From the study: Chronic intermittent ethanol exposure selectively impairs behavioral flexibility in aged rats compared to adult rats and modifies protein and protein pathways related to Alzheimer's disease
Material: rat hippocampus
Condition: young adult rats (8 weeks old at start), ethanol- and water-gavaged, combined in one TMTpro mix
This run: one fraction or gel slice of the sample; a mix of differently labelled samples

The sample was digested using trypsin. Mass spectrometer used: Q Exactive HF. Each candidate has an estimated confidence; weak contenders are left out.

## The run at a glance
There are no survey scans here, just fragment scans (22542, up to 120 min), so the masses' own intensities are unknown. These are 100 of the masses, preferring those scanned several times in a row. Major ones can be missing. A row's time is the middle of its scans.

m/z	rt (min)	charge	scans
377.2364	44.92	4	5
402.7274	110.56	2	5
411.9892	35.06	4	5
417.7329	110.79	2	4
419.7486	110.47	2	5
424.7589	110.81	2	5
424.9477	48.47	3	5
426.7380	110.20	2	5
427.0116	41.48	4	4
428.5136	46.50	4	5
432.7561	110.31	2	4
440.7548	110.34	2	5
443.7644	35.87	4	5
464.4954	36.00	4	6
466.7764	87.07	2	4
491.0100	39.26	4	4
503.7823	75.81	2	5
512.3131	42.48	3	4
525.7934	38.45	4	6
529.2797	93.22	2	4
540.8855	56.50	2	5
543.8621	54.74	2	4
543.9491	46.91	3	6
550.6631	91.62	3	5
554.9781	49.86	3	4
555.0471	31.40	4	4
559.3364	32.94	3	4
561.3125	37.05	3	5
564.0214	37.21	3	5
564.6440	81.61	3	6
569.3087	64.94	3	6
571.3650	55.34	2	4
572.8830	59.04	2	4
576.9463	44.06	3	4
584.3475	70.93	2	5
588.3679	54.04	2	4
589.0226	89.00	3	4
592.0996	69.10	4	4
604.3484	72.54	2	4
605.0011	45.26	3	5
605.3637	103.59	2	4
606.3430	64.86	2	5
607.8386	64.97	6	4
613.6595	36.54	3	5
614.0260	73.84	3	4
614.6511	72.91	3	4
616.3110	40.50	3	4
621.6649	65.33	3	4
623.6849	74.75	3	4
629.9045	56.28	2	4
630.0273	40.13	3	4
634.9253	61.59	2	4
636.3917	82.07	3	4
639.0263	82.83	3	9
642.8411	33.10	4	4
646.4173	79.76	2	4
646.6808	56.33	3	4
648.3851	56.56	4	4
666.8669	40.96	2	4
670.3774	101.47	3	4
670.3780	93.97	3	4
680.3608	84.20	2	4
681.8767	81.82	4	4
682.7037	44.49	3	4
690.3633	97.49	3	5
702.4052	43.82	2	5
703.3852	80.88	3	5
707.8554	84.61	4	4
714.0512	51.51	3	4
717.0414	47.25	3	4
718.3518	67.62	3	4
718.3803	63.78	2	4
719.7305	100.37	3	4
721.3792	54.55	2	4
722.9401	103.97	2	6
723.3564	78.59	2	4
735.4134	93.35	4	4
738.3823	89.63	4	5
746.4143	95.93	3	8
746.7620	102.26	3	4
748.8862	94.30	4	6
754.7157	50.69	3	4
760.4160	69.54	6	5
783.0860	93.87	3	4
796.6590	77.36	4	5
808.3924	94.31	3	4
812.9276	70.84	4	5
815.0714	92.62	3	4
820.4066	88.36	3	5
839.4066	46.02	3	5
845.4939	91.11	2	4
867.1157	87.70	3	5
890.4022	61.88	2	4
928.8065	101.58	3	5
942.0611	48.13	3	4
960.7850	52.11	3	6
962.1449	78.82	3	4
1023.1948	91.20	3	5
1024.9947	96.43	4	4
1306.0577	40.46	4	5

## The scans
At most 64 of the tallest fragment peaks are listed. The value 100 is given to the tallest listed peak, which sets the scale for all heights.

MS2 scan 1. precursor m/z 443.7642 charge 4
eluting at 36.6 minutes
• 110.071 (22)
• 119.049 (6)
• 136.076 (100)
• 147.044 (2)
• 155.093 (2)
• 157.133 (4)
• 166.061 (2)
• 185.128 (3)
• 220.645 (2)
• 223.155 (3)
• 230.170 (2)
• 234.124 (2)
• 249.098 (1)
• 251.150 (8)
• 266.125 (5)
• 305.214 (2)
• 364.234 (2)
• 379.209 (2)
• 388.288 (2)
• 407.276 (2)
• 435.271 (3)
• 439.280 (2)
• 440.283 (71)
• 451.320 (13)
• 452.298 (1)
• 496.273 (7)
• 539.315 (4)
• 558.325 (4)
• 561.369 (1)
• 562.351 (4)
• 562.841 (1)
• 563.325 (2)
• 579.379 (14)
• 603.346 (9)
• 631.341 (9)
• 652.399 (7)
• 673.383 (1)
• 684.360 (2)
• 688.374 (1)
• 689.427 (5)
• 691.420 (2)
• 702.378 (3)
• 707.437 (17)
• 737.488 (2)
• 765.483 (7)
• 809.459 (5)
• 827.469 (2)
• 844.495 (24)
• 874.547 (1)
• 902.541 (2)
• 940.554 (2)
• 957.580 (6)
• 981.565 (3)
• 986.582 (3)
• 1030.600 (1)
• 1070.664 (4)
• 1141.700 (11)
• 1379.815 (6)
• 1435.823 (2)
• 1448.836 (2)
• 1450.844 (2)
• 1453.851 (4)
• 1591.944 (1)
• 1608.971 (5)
Candidates:
- [TMTpro]-YYALLHQQK[TMTpro]	0.99
Source protein: Sodium/calcium exchanger 2 (Slc8a2, P48768)
Peaks accounted for: 451.32 = y(1) +K[TMTpro]; 579.38 = y(2) +Q; 707.44 = y(3) +Q; 844.50 = y(4) +H; 957.58 = y(5) +L; 1070.66 = y(6) +L; 1141.70 = y(7) +A; 631.34 = b(2) +[TMTpro]-YY; 702.38 = b(3) +A; 561.37 = y(2)-H2O; 562.35 = y(2)-NH3; 689.43 = y(3)-H2O; 827.47 = y(4)-NH3; 940.55 = y(5)-NH3; 562.84 = y(7)-NH3^2; 440.28 = a(1); 603.35 = a(2); 157.13 = AL-CO internal; 185.13 = AL internal; 223.16 = LH-CO internal; 251.15 = LH internal; 266.13 = HQ internal; 364.23 = LLH internal; 379.21 = LHQ internal; 435.27 = ALLH internal; 110.07 = immonium H; 136.08 = immonium Y; 305.21 = whole tag

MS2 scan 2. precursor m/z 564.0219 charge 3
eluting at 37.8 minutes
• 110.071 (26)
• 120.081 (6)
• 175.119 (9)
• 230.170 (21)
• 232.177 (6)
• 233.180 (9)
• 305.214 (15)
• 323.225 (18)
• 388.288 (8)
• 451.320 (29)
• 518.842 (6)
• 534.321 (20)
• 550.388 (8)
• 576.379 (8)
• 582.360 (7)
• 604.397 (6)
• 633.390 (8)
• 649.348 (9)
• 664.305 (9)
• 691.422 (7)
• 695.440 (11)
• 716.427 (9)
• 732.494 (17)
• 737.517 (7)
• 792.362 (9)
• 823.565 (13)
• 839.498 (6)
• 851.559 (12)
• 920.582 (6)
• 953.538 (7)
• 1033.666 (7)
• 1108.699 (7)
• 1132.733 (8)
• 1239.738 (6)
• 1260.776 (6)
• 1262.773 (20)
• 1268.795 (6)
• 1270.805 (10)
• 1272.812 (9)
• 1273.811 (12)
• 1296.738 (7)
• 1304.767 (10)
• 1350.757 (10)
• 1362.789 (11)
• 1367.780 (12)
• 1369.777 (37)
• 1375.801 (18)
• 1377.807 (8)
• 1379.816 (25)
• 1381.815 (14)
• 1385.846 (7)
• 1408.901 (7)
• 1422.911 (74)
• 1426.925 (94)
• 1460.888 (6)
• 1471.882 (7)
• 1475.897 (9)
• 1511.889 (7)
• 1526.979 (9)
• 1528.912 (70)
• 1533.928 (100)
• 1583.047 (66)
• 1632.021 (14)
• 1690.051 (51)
Candidates:
- [TMTpro]-K[TMTpro]NSGLMK[TMTpro]	0.90
Source protein: Cytosolic carboxypeptidase 1 (Agtpbp1, A6KAI4)
Peaks accounted for: 451.32 = y(1) +K[TMTpro]; 582.36 = y(2) +M; 695.44 = y(3) +L; 839.50 = y(5) +SG; 953.54 = y(6) +N; 737.52 = b(1) +[TMTpro]-K[TMTpro]; 851.56 = b(2) +N; 1108.70 = b(5) +SGL; 1239.74 = b(6) +M; 920.58 = b(3)-H2O; 823.57 = a(2); 1690.05 = precursor; 305.21 = whole tag

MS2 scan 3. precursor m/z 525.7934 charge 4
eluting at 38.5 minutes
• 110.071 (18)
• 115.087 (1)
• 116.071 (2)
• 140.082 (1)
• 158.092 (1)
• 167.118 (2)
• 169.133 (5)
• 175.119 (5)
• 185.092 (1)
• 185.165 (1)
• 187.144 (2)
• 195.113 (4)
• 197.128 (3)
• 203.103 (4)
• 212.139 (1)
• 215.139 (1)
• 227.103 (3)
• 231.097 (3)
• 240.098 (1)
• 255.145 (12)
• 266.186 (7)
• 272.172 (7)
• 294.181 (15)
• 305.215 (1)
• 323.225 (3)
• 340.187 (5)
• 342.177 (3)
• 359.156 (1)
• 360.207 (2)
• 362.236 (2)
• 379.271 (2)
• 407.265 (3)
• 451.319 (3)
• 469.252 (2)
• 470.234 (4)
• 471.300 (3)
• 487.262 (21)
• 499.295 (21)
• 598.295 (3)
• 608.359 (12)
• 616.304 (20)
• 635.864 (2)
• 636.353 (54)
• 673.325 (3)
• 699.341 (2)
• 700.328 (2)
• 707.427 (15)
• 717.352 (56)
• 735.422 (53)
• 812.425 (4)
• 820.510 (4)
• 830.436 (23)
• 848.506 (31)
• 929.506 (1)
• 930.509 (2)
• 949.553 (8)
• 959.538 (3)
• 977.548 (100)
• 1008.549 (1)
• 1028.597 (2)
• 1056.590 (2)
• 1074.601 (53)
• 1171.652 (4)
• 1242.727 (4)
Candidates:
- [TMTpro]-GHHVLEPPVITEQSPR	0.99
Source protein: Neural cell adhesion molecule L1 (L1cam, Q05695)
Peaks accounted for: 175.12 = y(1) +R; 272.17 = y(2) +P; 487.26 = y(4) +QS; 616.30 = y(5) +E; 717.35 = y(6) +T; 830.44 = y(7) +I; 929.51 = y(8) +V; 362.24 = b(1) +[TMTpro]-G; 499.30 = b(2) +H; 636.35 = b(3) +H; 735.42 = b(4) +V; 848.51 = b(5) +L; 977.55 = b(6) +E; 1074.60 = b(7) +P; 1171.65 = b(8) +P; 635.86 = b(9)^2 +V; 158.09 = y(1)-NH3; 255.15 = y(2)-NH3; 342.18 = y(3)-NH3; 469.25 = y(4)-H2O; 470.23 = y(4)-NH3; 598.30 = y(5)-H2O; 699.34 = y(6)-H2O; 700.33 = y(6)-NH3; 812.43 = y(7)-H2O; 1008.55 = y(9)-H2O; 959.54 = b(6)-H2O; 1056.59 = b(7)-H2O; 471.30 = a(2); 608.36 = a(3); 707.43 = a(4); 820.51 = a(5); 949.55 = a(6); 167.12 = PP-CO internal; 169.13 = PV-CO internal; 185.09 = SP internal; 187.14 = IT-CO internal; 195.11 = PP internal; 197.13 = PV internal; 203.10 = TE-CO internal; 215.14 = IT internal; 227.10 = EP internal; 231.10 = TE internal; 294.18 = PPV internal; 340.19 = LEP internal; 359.16 = TEQ internal; 407.27 = PPVI internal; 110.07 = immonium H; 305.22 = whole tag

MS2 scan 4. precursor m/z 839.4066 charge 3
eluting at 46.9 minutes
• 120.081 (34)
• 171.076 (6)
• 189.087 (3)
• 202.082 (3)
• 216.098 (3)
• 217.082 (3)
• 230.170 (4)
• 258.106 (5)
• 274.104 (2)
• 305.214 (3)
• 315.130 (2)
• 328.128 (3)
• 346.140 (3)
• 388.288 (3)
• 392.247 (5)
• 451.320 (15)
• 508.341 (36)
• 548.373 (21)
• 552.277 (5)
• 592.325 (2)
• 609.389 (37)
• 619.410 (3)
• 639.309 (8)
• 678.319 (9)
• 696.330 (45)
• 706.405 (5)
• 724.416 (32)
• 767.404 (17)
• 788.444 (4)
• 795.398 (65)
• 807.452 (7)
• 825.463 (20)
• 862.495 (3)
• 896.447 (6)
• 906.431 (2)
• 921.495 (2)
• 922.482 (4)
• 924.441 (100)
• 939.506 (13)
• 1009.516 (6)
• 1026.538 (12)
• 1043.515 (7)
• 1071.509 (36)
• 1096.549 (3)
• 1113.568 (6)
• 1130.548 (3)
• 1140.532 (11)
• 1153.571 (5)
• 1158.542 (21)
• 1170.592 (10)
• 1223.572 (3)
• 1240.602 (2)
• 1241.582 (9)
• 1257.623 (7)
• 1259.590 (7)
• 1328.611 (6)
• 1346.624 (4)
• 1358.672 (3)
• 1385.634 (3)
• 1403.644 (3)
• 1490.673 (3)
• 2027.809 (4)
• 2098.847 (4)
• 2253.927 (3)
Candidates:
- [TMTpro]-SC[Carbamidomethyl]SGVEFSTSGSSNTDTGK[TMTpro]	0.99
Source protein: Non-selective voltage-gated ion channel VDAC2 (Vdac2, P81155)
Peaks accounted for: 451.32 = y(1) +K[TMTpro]; 508.34 = y(2) +G; 609.39 = y(3) +T; 724.42 = y(4) +D; 825.46 = y(5) +T; 939.51 = y(6) +N; 1026.54 = y(7) +S; 1113.57 = y(8) +S; 1170.59 = y(9) +G; 1257.62 = y(10) +S; 1358.67 = y(11) +T; 392.25 = b(1) +[TMTpro]-S; 552.28 = b(2) +C[Carbamidomethyl]; 639.31 = b(3) +S; 696.33 = b(4) +G; 795.40 = b(5) +V; 924.44 = b(6) +E; 1071.51 = b(7) +F; 1158.54 = b(8) +S; 1259.59 = b(9) +T; 1346.62 = b(10) +S; 1403.64 = b(11) +G; 1490.67 = b(12) +S; 706.41 = y(4)-H2O; 807.45 = y(5)-H2O; 921.50 = y(6)-H2O; 922.48 = y(6)-NH3; 1009.52 = y(7)-NH3; 1096.55 = y(8)-NH3; 1153.57 = y(9)-NH3; 1240.60 = y(10)-NH3; 678.32 = b(4)-H2O; 906.43 = b(6)-H2O; 1140.53 = b(8)-H2O; 1241.58 = b(9)-H2O; 1328.61 = b(10)-H2O; 1385.63 = b(11)-H2O; 767.40 = a(5); 896.45 = a(6); 1043.52 = a(7); 1130.55 = a(8); 171.08 = ST-H2O internal; 189.09 = ST internal; 202.08 = SN internal; 216.10 = NT internal; 217.08 = TD internal; 274.10 = DTG internal; 120.08 = immonium F; 305.21 = whole tag

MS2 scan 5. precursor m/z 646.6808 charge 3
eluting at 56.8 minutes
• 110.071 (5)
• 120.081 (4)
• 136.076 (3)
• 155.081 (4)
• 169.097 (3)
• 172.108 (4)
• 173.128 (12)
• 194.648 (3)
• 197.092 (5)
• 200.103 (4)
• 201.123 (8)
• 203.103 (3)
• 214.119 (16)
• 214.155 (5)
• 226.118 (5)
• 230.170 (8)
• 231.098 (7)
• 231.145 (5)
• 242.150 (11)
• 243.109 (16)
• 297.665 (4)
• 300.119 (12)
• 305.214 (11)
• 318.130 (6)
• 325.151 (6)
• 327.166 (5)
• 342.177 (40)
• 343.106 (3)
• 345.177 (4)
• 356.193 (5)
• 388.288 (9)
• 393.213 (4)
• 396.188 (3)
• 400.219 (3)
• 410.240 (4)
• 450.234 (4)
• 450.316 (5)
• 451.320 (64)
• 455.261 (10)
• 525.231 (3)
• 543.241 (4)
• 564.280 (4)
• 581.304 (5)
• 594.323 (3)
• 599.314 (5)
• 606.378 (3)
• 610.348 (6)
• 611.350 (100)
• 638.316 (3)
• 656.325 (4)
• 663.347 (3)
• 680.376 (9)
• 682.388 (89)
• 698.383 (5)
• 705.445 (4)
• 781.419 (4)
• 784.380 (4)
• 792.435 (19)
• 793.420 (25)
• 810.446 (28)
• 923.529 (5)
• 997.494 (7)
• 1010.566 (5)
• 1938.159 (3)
Candidates:
- VNQIGSVTESLQAC[Carbamidomethyl]K[TMTpro]	0.70
- VNQIGSVTESIQAC[Carbamidomethyl]K[TMTpro]	0.25
Source protein: Alpha-enolase (Eno1, P04764) (or a close relative)
Peaks accounted for (top candidate): 451.32 = y(1) +K[TMTpro]; 611.35 = y(2) +C[Carbamidomethyl]; 682.39 = y(3) +A; 810.45 = y(4) +Q; 923.53 = y(5) +L; 1010.57 = y(6) +S; 214.12 = b(2) +VN; 342.18 = b(3) +Q; 455.26 = b(4) +I; 599.31 = b(6) +GS; 698.38 = b(7) +V; 594.32 = y(2)-NH3; 297.67 = y(2)-NH3^2; 792.44 = y(4)-H2O; 793.42 = y(4)-NH3; 197.09 = b(2)-NH3; 325.15 = b(3)-NH3; 581.30 = b(6)-H2O; 680.38 = b(7)-H2O; 781.42 = b(8)-H2O; 997.49 = b(10)-H2O; 172.11 = QA-CO internal; 173.13 = VT-CO internal; 200.10 = QA internal; 201.12 = VT internal; 203.10 = TE-CO internal; 214.16 = QI-CO internal; 231.10 = TE internal; 242.15 = QI internal; 243.11 = NQ internal; 300.12 = TES-H2O internal; 318.13 = TES internal; 345.18 = GSVT internal; 356.19 = NQI internal; 400.22 = SLQA internal; 305.21 = whole tag

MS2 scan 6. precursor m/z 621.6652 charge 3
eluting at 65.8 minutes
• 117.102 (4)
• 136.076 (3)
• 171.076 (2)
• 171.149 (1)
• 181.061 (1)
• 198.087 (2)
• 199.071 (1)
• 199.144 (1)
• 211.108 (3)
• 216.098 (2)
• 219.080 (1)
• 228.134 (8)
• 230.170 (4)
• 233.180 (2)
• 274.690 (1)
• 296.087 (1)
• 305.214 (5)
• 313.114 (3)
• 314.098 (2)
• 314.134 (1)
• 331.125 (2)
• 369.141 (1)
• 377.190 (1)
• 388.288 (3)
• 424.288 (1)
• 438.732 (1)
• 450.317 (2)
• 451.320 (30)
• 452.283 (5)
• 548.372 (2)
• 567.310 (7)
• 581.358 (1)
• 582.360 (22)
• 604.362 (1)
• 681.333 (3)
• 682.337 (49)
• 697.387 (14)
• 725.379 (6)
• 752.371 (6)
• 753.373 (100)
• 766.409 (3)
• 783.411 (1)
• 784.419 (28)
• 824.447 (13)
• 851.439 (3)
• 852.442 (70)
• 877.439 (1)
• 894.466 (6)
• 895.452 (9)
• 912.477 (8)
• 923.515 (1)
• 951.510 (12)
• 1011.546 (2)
Candidates:
- [TMTpro]-FDDAVVQSDMK[TMTpro]	0.99
Source protein: Heat shock cognate 71 kDa protein (Hspa8, P63018)
Peaks accounted for: 451.32 = y(1) +K[TMTpro]; 582.36 = y(2) +M; 697.39 = y(3) +D; 784.42 = y(4) +S; 912.48 = y(5) +Q; 1011.55 = y(6) +V; 452.28 = b(1) +[TMTpro]-F; 567.31 = b(2) +D; 682.34 = b(3) +D; 753.37 = b(4) +A; 852.44 = b(5) +V; 951.51 = b(6) +V; 766.41 = y(4)-H2O; 894.47 = y(5)-H2O; 895.45 = y(5)-NH3; 424.29 = a(1); 725.38 = a(4); 824.45 = a(5); 923.52 = a(6); 171.15 = VV-CO internal; 198.09 = QS-H2O internal; 199.14 = VV internal; 216.10 = QS internal; 228.13 = VQ internal; 313.11 = QSD-H2O internal; 331.13 = QSD internal; 305.21 = whole tag

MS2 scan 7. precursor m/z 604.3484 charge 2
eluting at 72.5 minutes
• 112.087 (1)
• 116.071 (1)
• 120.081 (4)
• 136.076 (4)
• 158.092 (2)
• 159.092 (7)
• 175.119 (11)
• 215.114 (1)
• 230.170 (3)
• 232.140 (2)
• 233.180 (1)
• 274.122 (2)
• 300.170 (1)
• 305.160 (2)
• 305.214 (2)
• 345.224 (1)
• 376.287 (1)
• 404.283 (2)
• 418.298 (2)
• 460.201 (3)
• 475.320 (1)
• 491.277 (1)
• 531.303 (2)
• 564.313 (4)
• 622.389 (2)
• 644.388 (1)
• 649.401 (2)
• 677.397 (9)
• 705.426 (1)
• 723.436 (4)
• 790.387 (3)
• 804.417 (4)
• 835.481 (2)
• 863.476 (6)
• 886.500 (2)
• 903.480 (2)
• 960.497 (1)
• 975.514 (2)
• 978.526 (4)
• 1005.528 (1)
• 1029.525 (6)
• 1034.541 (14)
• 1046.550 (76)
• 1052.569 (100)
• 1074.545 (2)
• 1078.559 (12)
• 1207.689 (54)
Candidates:
- [TMTpro]-VC[Carbamidomethyl]LWIGR	0.90
Source protein: Prolow-density lipoprotein receptor-related protein 1 (Lrp1, G3V928)
Peaks accounted for: 175.12 = y(1) +R; 232.14 = y(2) +G; 345.22 = y(3) +I; 531.30 = y(4) +W; 644.39 = y(5) +L; 804.42 = y(6) +C[Carbamidomethyl]; 404.28 = b(1) +[TMTpro]-V; 564.31 = b(2) +C[Carbamidomethyl]; 677.40 = b(3) +L; 863.48 = b(4) +W; 158.09 = y(1)-NH3; 215.11 = y(2)-NH3; 376.29 = a(1); 649.40 = a(3); 835.48 = a(4); 1207.69 = precursor; 112.09 = immonium R-NH3; 159.09 = immonium W; 305.21 = whole tag

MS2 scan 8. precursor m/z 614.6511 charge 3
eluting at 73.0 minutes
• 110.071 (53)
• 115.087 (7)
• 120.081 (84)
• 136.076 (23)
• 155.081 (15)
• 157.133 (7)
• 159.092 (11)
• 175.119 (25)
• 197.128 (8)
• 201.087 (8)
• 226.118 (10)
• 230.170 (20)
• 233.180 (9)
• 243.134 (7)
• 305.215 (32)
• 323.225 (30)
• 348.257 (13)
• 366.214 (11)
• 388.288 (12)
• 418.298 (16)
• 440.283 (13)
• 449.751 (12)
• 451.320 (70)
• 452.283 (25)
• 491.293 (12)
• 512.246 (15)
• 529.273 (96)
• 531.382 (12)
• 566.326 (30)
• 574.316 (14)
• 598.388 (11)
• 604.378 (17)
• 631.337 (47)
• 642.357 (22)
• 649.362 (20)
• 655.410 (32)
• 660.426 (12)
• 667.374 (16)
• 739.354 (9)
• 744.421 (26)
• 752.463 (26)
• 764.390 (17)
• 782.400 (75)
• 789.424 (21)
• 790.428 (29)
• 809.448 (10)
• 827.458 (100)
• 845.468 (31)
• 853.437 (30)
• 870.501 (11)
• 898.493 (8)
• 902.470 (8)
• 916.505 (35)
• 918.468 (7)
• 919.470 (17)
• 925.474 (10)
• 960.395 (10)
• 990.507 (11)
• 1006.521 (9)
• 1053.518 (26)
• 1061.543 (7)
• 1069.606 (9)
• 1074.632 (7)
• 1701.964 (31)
Candidates:
- [TMTpro]-FNTDAAEFIPQER	0.99
Source protein: Nuclear transcription factor, X-box binding 1 (Nfx1, A0ABK0M1C8)
Peaks accounted for: 175.12 = y(1) +R; 529.27 = y(4) +PQE; 642.36 = y(5) +I; 789.42 = y(6) +F; 918.47 = y(7) +E; 452.28 = b(1) +[TMTpro]-F; 566.33 = b(2) +N; 667.37 = b(3) +T; 782.40 = b(4) +D; 853.44 = b(5) +A; 1053.52 = b(7) +AE; 512.25 = y(4)-NH3; 649.36 = b(3)-H2O; 764.39 = b(4)-H2O; 120.08 = immonium F; 305.22 = whole tag

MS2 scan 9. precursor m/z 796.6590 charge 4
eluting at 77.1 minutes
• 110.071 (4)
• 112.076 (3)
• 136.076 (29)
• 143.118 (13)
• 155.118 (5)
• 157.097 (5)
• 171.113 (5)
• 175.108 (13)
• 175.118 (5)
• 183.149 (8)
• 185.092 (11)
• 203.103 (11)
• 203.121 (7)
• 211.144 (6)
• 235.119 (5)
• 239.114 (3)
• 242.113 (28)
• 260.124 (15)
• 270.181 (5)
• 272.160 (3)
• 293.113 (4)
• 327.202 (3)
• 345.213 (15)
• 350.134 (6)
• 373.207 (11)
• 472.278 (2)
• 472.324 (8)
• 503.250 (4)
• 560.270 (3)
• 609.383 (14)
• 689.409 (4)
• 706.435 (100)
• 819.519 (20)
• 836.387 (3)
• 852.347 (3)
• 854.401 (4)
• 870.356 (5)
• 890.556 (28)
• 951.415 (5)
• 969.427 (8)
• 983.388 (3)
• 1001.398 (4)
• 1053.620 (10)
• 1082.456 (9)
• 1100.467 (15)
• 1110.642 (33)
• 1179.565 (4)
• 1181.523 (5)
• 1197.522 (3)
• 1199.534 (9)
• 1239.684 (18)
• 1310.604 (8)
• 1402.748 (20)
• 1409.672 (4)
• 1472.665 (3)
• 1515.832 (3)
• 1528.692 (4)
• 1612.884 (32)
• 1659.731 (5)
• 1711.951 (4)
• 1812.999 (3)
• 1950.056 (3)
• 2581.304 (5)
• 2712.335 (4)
Candidates:
- TTGIVMDSGDGVTHTVPIYEGYALPHAILR	0.99
Source protein: Actin, cytoplasmic 2 (Actg1, P63259) (or a close relative)
Peaks accounted for: 175.12 = y(1) +R; 472.32 = y(4) +AIL; 609.38 = y(5) +H; 706.44 = y(6) +P; 819.52 = y(7) +L; 890.56 = y(8) +A; 1053.62 = y(9) +Y; 1110.64 = y(10) +G; 1239.68 = y(11) +E; 1402.75 = y(12) +Y; 1515.83 = y(13) +I; 1612.88 = y(14) +P; 1711.95 = y(15) +V; 1813.00 = y(16) +T; 1950.06 = y(17) +H; 2581.30 = y(24); 203.10 = b(2) +TT; 260.12 = b(3) +G; 373.21 = b(4) +I; 472.28 = b(5) +V; 1472.67 = b(15); 689.41 = y(6)-NH3; 185.09 = b(2)-H2O; 242.11 = b(3)-H2O; 175.11 = a(2); 345.21 = a(4); 143.12 = GI-CO internal; 157.10 = GV internal; 171.11 = GI internal; 183.15 = PI-CO internal; 211.14 = PI internal; 235.12 = PH internal; 239.11 = TH internal; 270.18 = GIV internal; 272.16 = TGI internal; 293.11 = YE internal; 350.13 = YEG internal; 503.25 = PIYE internal; 560.27 = PIYEG internal; 110.07 = immonium H; 136.08 = immonium Y

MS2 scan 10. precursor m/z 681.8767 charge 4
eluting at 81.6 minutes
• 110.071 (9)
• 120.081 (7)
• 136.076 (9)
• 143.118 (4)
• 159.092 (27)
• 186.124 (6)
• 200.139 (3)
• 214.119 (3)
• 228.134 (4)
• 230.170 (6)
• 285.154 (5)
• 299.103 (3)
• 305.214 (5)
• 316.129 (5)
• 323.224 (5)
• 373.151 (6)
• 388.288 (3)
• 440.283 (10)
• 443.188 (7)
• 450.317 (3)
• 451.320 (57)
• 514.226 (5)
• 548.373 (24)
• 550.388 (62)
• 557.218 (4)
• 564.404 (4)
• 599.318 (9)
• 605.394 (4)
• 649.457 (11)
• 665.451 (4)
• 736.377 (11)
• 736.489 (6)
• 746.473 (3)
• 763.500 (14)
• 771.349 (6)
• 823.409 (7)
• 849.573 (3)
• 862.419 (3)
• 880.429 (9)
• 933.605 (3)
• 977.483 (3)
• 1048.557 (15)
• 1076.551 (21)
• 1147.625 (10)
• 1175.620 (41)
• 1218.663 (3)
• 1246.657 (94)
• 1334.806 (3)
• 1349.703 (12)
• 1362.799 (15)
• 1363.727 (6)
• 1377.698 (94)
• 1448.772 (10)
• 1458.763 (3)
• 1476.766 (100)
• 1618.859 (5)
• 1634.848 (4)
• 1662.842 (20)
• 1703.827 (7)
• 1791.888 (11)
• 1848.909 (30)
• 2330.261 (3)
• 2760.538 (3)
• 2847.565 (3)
Candidates:
- [TMTpro]-YMHSGPVVAMVWEGLNVVK[TMTpro]	0.99
Source protein: Nucleoside diphosphate kinase A (Nme1, Q05982)
Peaks accounted for: 451.32 = y(1) +K[TMTpro]; 550.39 = y(2) +V; 649.46 = y(3) +V; 763.50 = y(4) +N; 933.61 = y(6) +GL; 599.32 = b(2) +[TMTpro]-YM; 736.38 = b(3) +H; 823.41 = b(4) +S; 880.43 = b(5) +G; 977.48 = b(6) +P; 1076.55 = b(7) +V; 1175.62 = b(8) +V; 1246.66 = b(9) +A; 1377.70 = b(10) +M; 1476.77 = b(11) +V; 1662.84 = b(12) +W; 1791.89 = b(13) +E; 1848.91 = b(14) +G; 746.47 = y(4)-NH3; 862.42 = b(5)-H2O; 1458.76 = b(11)-H2O; 440.28 = a(1); 1048.56 = a(7); 1147.63 = a(8); 1218.66 = a(9); 1349.70 = a(10); 1448.77 = a(11); 1634.85 = a(12); 186.12 = NV-CO internal; 200.14 = LN-CO internal; 214.12 = NV internal; 228.13 = LN internal; 285.15 = GLN internal; 316.13 = WE internal; 373.15 = WEG internal; 110.07 = immonium H; 136.08 = immonium Y; 159.09 = immonium W; 305.21 = whole tag

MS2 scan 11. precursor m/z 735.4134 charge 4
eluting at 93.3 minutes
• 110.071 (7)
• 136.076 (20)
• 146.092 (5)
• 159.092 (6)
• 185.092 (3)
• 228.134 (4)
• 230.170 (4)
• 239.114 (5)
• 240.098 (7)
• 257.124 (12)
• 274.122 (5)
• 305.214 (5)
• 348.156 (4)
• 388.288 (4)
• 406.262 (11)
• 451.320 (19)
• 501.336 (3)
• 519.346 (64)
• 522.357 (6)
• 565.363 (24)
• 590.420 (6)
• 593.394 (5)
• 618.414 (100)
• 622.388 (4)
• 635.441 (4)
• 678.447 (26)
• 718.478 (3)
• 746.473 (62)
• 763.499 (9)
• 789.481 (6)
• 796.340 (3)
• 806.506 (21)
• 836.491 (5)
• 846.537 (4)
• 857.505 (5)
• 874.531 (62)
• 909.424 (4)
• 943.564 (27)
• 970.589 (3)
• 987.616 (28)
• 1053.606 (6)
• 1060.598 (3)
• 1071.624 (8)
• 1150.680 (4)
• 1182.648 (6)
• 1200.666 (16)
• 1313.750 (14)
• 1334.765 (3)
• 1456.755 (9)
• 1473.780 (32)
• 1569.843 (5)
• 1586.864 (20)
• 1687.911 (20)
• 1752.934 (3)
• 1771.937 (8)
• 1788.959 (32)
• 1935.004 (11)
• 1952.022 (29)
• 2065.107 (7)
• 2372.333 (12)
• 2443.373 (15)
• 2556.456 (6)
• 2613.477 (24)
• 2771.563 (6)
Candidates:
- [TMTpro]-TLVQQLYTTLC[Carbamidomethyl]IEQHQLNK[TMTpro]	0.99
Source protein: Calcium uniporter protein (Mcu, A6K3V1)
Peaks accounted for: 451.32 = y(1) +K[TMTpro]; 565.36 = y(2) +N; 678.45 = y(3) +L; 806.51 = y(4) +Q; 943.56 = y(5) +H; 1071.62 = y(6) +Q; 1200.67 = y(7) +E; 1313.75 = y(8) +I; 1473.78 = y(9) +C[Carbamidomethyl]; 1586.86 = y(10) +L; 1687.91 = y(11) +T; 1788.96 = y(12) +T; 1952.02 = y(13) +Y; 2065.11 = y(14) +L; 406.26 = b(1) +[TMTpro]-T; 519.35 = b(2) +L; 618.41 = b(3) +V; 746.47 = b(4) +Q; 874.53 = b(5) +Q; 987.62 = b(6) +L; 1150.68 = b(7) +Y; 789.48 = y(4)-NH3; 1182.65 = y(7)-H2O; 1456.76 = y(9)-NH3; 1569.84 = y(10)-NH3; 1771.94 = y(12)-NH3; 1935.00 = y(13)-NH3; 501.34 = b(2)-H2O; 857.51 = b(5)-NH3; 970.59 = b(6)-NH3; 1334.77 = b(9)-H2O; 590.42 = a(3); 718.48 = a(4); 846.54 = a(5); 228.13 = VQ internal; 257.12 = QQ internal; 274.12 = LC[Carbamidomethyl] internal; 110.07 = immonium H; 136.08 = immonium Y; 305.21 = whole tag

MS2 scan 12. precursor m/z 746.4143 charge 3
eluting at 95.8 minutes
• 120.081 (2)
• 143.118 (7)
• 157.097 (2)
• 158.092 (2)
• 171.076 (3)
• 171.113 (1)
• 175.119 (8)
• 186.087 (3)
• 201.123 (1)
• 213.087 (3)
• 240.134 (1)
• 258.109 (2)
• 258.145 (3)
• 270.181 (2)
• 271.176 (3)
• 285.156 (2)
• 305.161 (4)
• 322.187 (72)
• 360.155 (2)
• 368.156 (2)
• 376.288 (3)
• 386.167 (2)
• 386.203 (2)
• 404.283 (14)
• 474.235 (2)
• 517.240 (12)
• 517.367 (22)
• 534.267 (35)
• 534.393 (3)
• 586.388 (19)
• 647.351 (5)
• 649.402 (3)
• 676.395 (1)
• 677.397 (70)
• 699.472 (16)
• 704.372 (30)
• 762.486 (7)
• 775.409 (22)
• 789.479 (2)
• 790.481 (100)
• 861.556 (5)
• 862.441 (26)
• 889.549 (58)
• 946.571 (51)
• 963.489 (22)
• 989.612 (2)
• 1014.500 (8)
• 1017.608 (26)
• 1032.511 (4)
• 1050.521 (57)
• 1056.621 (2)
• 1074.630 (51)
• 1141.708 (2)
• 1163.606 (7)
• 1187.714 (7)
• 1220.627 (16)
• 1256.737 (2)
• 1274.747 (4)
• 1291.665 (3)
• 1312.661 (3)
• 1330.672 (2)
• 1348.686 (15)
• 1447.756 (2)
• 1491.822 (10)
Candidates:
- [TMTpro]-VIC[Carbamidomethyl]LVGAGISTSAGIPDFR	0.99
Source protein: NAD-dependent protein deacetylase sirtuin-2 (Sirt2, Q5RJQ4)
Peaks accounted for: 175.12 = y(1) +R; 322.19 = y(2) +F; 534.27 = y(4) +PD; 647.35 = y(5) +I; 704.37 = y(6) +G; 775.41 = y(7) +A; 862.44 = y(8) +S; 963.49 = y(9) +T; 1050.52 = y(10) +S; 1163.61 = y(11) +I; 1220.63 = y(12) +G; 1291.67 = y(13) +A; 1348.69 = y(14) +G; 1447.76 = y(15) +V; 404.28 = b(1) +[TMTpro]-V; 517.37 = b(2) +I; 677.40 = b(3) +C[Carbamidomethyl]; 790.48 = b(4) +L; 889.55 = b(5) +V; 946.57 = b(6) +G; 1017.61 = b(7) +A; 1074.63 = b(8) +G; 1187.71 = b(9) +I; 1274.75 = b(10) +S; 158.09 = y(1)-NH3; 305.16 = y(2)-NH3; 517.24 = y(4)-NH3; 1032.51 = y(10)-H2O; 1330.67 = y(14)-H2O; 1056.62 = b(8)-H2O; 1256.74 = b(10)-H2O; 376.29 = a(1); 649.40 = a(3); 762.49 = a(4); 861.56 = a(5); 989.61 = a(7); 143.12 = GI-CO internal; 157.10 = VG internal; 171.11 = GI internal; 186.09 = GAG internal; 201.12 = IS internal; 213.09 = PD internal; 240.13 = GIS-H2O internal; 258.15 = GIS internal; 270.18 = LVG internal; 285.16 = VGAG internal; 360.16 = PDF internal; 120.08 = immonium F

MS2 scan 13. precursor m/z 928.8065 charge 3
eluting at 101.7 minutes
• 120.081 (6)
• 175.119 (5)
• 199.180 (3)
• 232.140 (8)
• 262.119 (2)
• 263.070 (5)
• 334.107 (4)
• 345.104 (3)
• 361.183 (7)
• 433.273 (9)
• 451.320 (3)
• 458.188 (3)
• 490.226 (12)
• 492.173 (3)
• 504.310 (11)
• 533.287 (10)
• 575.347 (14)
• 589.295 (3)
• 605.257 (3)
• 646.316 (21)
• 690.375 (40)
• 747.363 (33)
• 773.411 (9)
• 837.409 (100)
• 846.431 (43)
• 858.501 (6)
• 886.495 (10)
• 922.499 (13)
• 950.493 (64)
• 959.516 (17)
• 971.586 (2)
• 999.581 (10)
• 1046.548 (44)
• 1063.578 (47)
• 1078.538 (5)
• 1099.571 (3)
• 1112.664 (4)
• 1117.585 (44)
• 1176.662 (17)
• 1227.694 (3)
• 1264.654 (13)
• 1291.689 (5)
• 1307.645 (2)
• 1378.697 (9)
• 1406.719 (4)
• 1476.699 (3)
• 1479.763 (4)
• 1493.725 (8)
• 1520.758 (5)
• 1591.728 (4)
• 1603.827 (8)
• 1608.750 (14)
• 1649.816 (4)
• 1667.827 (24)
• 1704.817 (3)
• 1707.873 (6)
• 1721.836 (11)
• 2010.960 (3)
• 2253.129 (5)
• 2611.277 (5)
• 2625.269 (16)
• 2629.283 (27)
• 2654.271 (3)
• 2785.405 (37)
Candidates:
- [TMTpro]-QAADM[Oxidation]ILLDDNFASIVTGVEEGR	0.99
Source protein: Sodium/potassium-transporting ATPase subunit alpha-3 (Atp1a3, P06687) (or a close relative)
Peaks accounted for: 175.12 = y(1) +R; 232.14 = y(2) +G; 361.18 = y(3) +E; 490.23 = y(4) +E; 589.30 = y(5) +V; 646.32 = y(6) +G; 747.36 = y(7) +T; 846.43 = y(8) +V; 959.52 = y(9) +I; 1046.55 = y(10) +S; 1117.59 = y(11) +A; 1264.65 = y(12) +F; 1378.70 = y(13) +N; 1493.73 = y(14) +D; 1608.75 = y(15) +D; 1721.84 = y(16) +L; 433.27 = b(1) +[TMTpro]-Q; 504.31 = b(2) +A; 575.35 = b(3) +A; 690.38 = b(4) +D; 837.41 = b(5) +M[Oxidation]; 950.49 = b(6) +I; 1063.58 = b(7) +L; 1176.66 = b(8) +L; 1291.69 = b(9) +D; 1406.72 = b(10) +D; 1520.76 = b(11) +N; 1667.83 = b(12) +F; 1099.57 = y(11)-H2O; 1476.70 = y(14)-NH3; 1591.73 = y(15)-NH3; 1704.82 = y(16)-NH3; 773.41 = b(5)-CH4SO; 886.50 = b(6)-CH4SO; 999.58 = b(7)-CH4SO; 1112.66 = b(8)-CH4SO; 1227.69 = b(9)-CH4SO; 1603.83 = b(12)-CH4SO; 1649.82 = b(12)-H2O; 922.50 = a(6); 262.12 = NF internal; 263.07 = DM[Oxidation] internal; 334.11 = ADM[Oxidation] internal; 345.10 = DDN internal; 458.19 = LDDN internal; 492.17 = DDNF internal; 120.08 = immonium F

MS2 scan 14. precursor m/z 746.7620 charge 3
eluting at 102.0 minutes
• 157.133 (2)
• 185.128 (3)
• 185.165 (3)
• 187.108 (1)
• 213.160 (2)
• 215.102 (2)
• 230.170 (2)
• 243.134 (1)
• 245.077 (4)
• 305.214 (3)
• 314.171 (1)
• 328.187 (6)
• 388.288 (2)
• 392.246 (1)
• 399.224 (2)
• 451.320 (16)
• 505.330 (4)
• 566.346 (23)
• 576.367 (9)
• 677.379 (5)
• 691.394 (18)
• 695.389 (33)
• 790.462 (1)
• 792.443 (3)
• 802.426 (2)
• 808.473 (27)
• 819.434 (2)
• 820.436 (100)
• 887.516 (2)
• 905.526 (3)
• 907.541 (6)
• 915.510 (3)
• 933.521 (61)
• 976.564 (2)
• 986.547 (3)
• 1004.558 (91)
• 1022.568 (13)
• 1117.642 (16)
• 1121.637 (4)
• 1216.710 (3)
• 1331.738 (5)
Candidates:
- [TMTpro]-SLADELALVDVLEDK[TMTpro]	0.99
Source protein: L-lactate dehydrogenase B chain (Ldhb, P42123)
Peaks accounted for: 451.32 = y(1) +K[TMTpro]; 566.35 = y(2) +D; 695.39 = y(3) +E; 808.47 = y(4) +L; 907.54 = y(5) +V; 1022.57 = y(6) +D; 1121.64 = y(7) +V; 392.25 = b(1) +[TMTpro]-S; 505.33 = b(2) +L; 576.37 = b(3) +A; 691.39 = b(4) +D; 820.44 = b(5) +E; 933.52 = b(6) +L; 1004.56 = b(7) +A; 1117.64 = b(8) +L; 1216.71 = b(9) +V; 1331.74 = b(10) +D; 677.38 = y(3)-H2O; 790.46 = y(4)-H2O; 802.43 = b(5)-H2O; 915.51 = b(6)-H2O; 986.55 = b(7)-H2O; 792.44 = a(5); 905.53 = a(6); 976.56 = a(7); 157.13 = LA-CO internal; 185.13 = LA internal; 185.17 = LV-CO internal; 187.11 = VD-CO internal; 213.16 = LV internal; 215.10 = VD internal; 243.13 = EL internal; 245.08 = DE internal; 314.17 = ELA internal; 328.19 = LVD internal; 399.22 = ALVD internal; 305.21 = whole tag

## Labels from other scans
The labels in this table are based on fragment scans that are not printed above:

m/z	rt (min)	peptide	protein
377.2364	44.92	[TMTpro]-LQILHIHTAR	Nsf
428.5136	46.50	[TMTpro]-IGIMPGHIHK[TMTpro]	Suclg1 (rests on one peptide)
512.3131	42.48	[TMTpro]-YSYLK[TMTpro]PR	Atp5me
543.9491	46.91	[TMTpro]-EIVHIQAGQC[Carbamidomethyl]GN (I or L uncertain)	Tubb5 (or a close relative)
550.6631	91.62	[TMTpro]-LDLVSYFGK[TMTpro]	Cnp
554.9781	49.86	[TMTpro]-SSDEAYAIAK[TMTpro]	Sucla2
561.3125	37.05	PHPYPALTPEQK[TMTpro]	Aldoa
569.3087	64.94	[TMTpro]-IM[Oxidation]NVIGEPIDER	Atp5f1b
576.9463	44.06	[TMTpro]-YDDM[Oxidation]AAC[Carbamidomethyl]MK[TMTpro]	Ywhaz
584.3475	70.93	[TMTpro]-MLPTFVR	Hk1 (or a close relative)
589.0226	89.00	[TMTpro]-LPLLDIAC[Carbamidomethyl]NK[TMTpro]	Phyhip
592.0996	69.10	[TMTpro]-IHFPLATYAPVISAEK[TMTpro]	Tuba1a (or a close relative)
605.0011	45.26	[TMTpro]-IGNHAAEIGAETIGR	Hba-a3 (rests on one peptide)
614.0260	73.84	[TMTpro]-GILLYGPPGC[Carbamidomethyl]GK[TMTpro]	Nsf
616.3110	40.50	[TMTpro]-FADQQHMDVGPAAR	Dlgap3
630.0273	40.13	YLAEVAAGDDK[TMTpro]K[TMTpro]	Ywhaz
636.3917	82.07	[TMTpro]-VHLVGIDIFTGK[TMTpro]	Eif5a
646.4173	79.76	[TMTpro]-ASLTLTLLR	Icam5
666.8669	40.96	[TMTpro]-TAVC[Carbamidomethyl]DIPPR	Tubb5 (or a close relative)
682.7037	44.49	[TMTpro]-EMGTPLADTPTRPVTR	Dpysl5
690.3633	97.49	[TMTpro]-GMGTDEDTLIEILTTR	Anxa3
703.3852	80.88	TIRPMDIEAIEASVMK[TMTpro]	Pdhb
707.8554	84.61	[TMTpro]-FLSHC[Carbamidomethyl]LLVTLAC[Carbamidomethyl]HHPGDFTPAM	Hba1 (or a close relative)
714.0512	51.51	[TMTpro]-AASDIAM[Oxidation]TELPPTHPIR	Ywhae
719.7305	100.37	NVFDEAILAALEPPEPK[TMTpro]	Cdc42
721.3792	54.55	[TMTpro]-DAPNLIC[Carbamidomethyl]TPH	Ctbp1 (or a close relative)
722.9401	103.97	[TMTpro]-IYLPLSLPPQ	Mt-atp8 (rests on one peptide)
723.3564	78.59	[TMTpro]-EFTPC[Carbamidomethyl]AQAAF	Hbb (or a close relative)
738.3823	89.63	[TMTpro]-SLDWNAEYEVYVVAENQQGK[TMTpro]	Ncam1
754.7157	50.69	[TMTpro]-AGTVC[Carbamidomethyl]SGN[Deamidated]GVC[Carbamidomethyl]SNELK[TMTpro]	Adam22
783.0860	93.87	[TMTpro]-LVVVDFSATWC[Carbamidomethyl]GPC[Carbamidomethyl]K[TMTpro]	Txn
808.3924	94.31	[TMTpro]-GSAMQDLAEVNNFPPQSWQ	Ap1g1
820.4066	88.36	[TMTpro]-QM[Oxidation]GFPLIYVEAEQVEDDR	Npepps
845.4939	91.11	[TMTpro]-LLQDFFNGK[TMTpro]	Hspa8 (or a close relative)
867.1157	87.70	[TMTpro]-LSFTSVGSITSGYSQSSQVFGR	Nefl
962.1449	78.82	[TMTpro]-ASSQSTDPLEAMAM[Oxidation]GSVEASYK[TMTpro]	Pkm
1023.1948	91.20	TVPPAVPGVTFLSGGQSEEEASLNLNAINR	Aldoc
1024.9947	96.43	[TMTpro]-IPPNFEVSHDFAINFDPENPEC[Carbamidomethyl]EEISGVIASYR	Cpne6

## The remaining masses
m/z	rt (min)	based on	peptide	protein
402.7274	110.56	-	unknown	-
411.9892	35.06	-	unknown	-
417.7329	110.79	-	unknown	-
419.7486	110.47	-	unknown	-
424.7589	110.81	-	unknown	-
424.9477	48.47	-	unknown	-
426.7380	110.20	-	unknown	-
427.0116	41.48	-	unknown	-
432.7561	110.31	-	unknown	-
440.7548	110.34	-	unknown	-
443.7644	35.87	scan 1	[TMTpro]-YYALLHQQK[TMTpro]	Slc8a2
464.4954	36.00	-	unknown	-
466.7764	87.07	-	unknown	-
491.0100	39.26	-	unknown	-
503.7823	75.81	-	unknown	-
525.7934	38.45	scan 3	[TMTpro]-GHHVLEPPVITEQSPR	L1cam
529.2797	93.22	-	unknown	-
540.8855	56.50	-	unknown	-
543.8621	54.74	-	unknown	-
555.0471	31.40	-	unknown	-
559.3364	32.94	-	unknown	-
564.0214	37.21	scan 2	[TMTpro]-K[TMTpro]NSGLMK[TMTpro]	Agtpbp1
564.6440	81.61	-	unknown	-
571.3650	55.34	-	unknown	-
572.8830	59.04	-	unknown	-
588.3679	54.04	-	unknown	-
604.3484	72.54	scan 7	[TMTpro]-VC[Carbamidomethyl]LWIGR	Lrp1
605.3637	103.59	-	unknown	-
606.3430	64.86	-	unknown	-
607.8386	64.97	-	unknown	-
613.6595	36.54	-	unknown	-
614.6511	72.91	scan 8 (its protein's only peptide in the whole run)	[TMTpro]-FNTDAAEFIPQER	Nfx1 (rests on one peptide)
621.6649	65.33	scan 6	[TMTpro]-FDDAVVQSDMK[TMTpro]	Hspa8
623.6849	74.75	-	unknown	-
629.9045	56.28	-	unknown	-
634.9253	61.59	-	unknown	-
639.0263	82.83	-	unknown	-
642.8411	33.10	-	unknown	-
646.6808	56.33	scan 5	VNQIGSVTESLQAC[Carbamidomethyl]K[TMTpro] (I or L uncertain)	Eno1 (or a close relative)
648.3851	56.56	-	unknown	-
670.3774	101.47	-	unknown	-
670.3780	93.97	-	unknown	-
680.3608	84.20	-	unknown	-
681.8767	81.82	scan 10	[TMTpro]-YMHSGPVVAMVWEGLNVVK[TMTpro]	Nme1
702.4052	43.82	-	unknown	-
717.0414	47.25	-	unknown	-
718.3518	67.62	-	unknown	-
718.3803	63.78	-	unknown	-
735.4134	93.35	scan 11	[TMTpro]-TLVQQLYTTLC[Carbamidomethyl]IEQHQLNK[TMTpro]	Mcu
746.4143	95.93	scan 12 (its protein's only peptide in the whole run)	[TMTpro]-VIC[Carbamidomethyl]LVGAGISTSAGIPDFR	Sirt2 (rests on one peptide)
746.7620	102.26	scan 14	[TMTpro]-SLADELALVDVLEDK[TMTpro]	Ldhb
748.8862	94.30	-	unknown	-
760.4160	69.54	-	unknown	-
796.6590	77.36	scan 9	TTGIVMDSGDGVTHTVPIYEGYALPHAILR	Actg1 (or a close relative)
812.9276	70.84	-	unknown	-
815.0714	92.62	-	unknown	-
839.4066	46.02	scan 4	[TMTpro]-SC[Carbamidomethyl]SGVEFSTSGSSNTDTGK[TMTpro]	Vdac2
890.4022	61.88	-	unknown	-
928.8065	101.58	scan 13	[TMTpro]-QAADM[Oxidation]ILLDDNFASIVTGVEEGR	Atp1a3 (or a close relative)
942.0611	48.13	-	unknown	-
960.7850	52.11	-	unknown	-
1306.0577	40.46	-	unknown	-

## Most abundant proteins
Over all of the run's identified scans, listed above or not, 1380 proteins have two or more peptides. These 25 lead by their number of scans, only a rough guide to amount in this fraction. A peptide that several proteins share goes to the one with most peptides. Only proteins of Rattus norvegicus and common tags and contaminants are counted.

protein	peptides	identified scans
Tubulin alpha-1A chain (Tuba1a, P68370) (or a close relative)	25	111
Tubulin beta-5 chain (Tubb5, P69897)	29	97
Spectrin alpha chain, non-erythrocytic 1 (Sptan1, P16086)	46	76
Sodium/potassium-transporting ATPase subunit alpha-3 (Atp1a3, P06687)	21	65
Dihydropyrimidinase-related protein 2 (Dpysl2, P47942)	12	60
Clathrin heavy chain 1 (Cltc, P11442)	27	57
Spectrin beta chain (Sptbn1, A6JQC5)	29	49
Microtubule-associated protein 2 (Map2, P15146)	23	45
Excitatory amino acid transporter 2 (Slc1a2, P31596)	13	45
14-3-3 protein epsilon (Ywhae, P62260)	8	40
Actin, cytoplasmic 2 (Actg1, P63259) (or a close relative)	18	39
Cytoplasmic dynein 1 heavy chain 1 (Dync1h1, P38650)	30	37
Calcium/calmodulin-dependent protein kinase type II subunit alpha (Camk2a, P11275)	7	35
Vesicle-fusing ATPase (Nsf, Q9QUL6)	14	31
Ankyrin 2 (Ank2, F1M5N3)	20	30
Alpha-enolase (Eno1, P04764)	13	30
Neurochondrin (Ncdn, O35095)	9	30
Non-selective voltage-gated ion channel VDAC2 (Vdac2, P81155)	8	29
Heat shock cognate 71 kDa protein (Hspa8, P63018)	12	28
Synapsin-2 (Syn2, Q63537)	10	28
ADP-ribosylation factor 1 (Arf1, P84079) (or a close relative)	6	28
Spectrin beta chain, non-erythrocytic 2 (Sptbn2, Q9QWN8)	17	27
Pyruvate kinase PKM (Pkm, P11980)	14	26
Syntaxin-binding protein 1 (Stxbp1, P61765)	11	26
Hexokinase-1 (Hk1, P05708)	15	24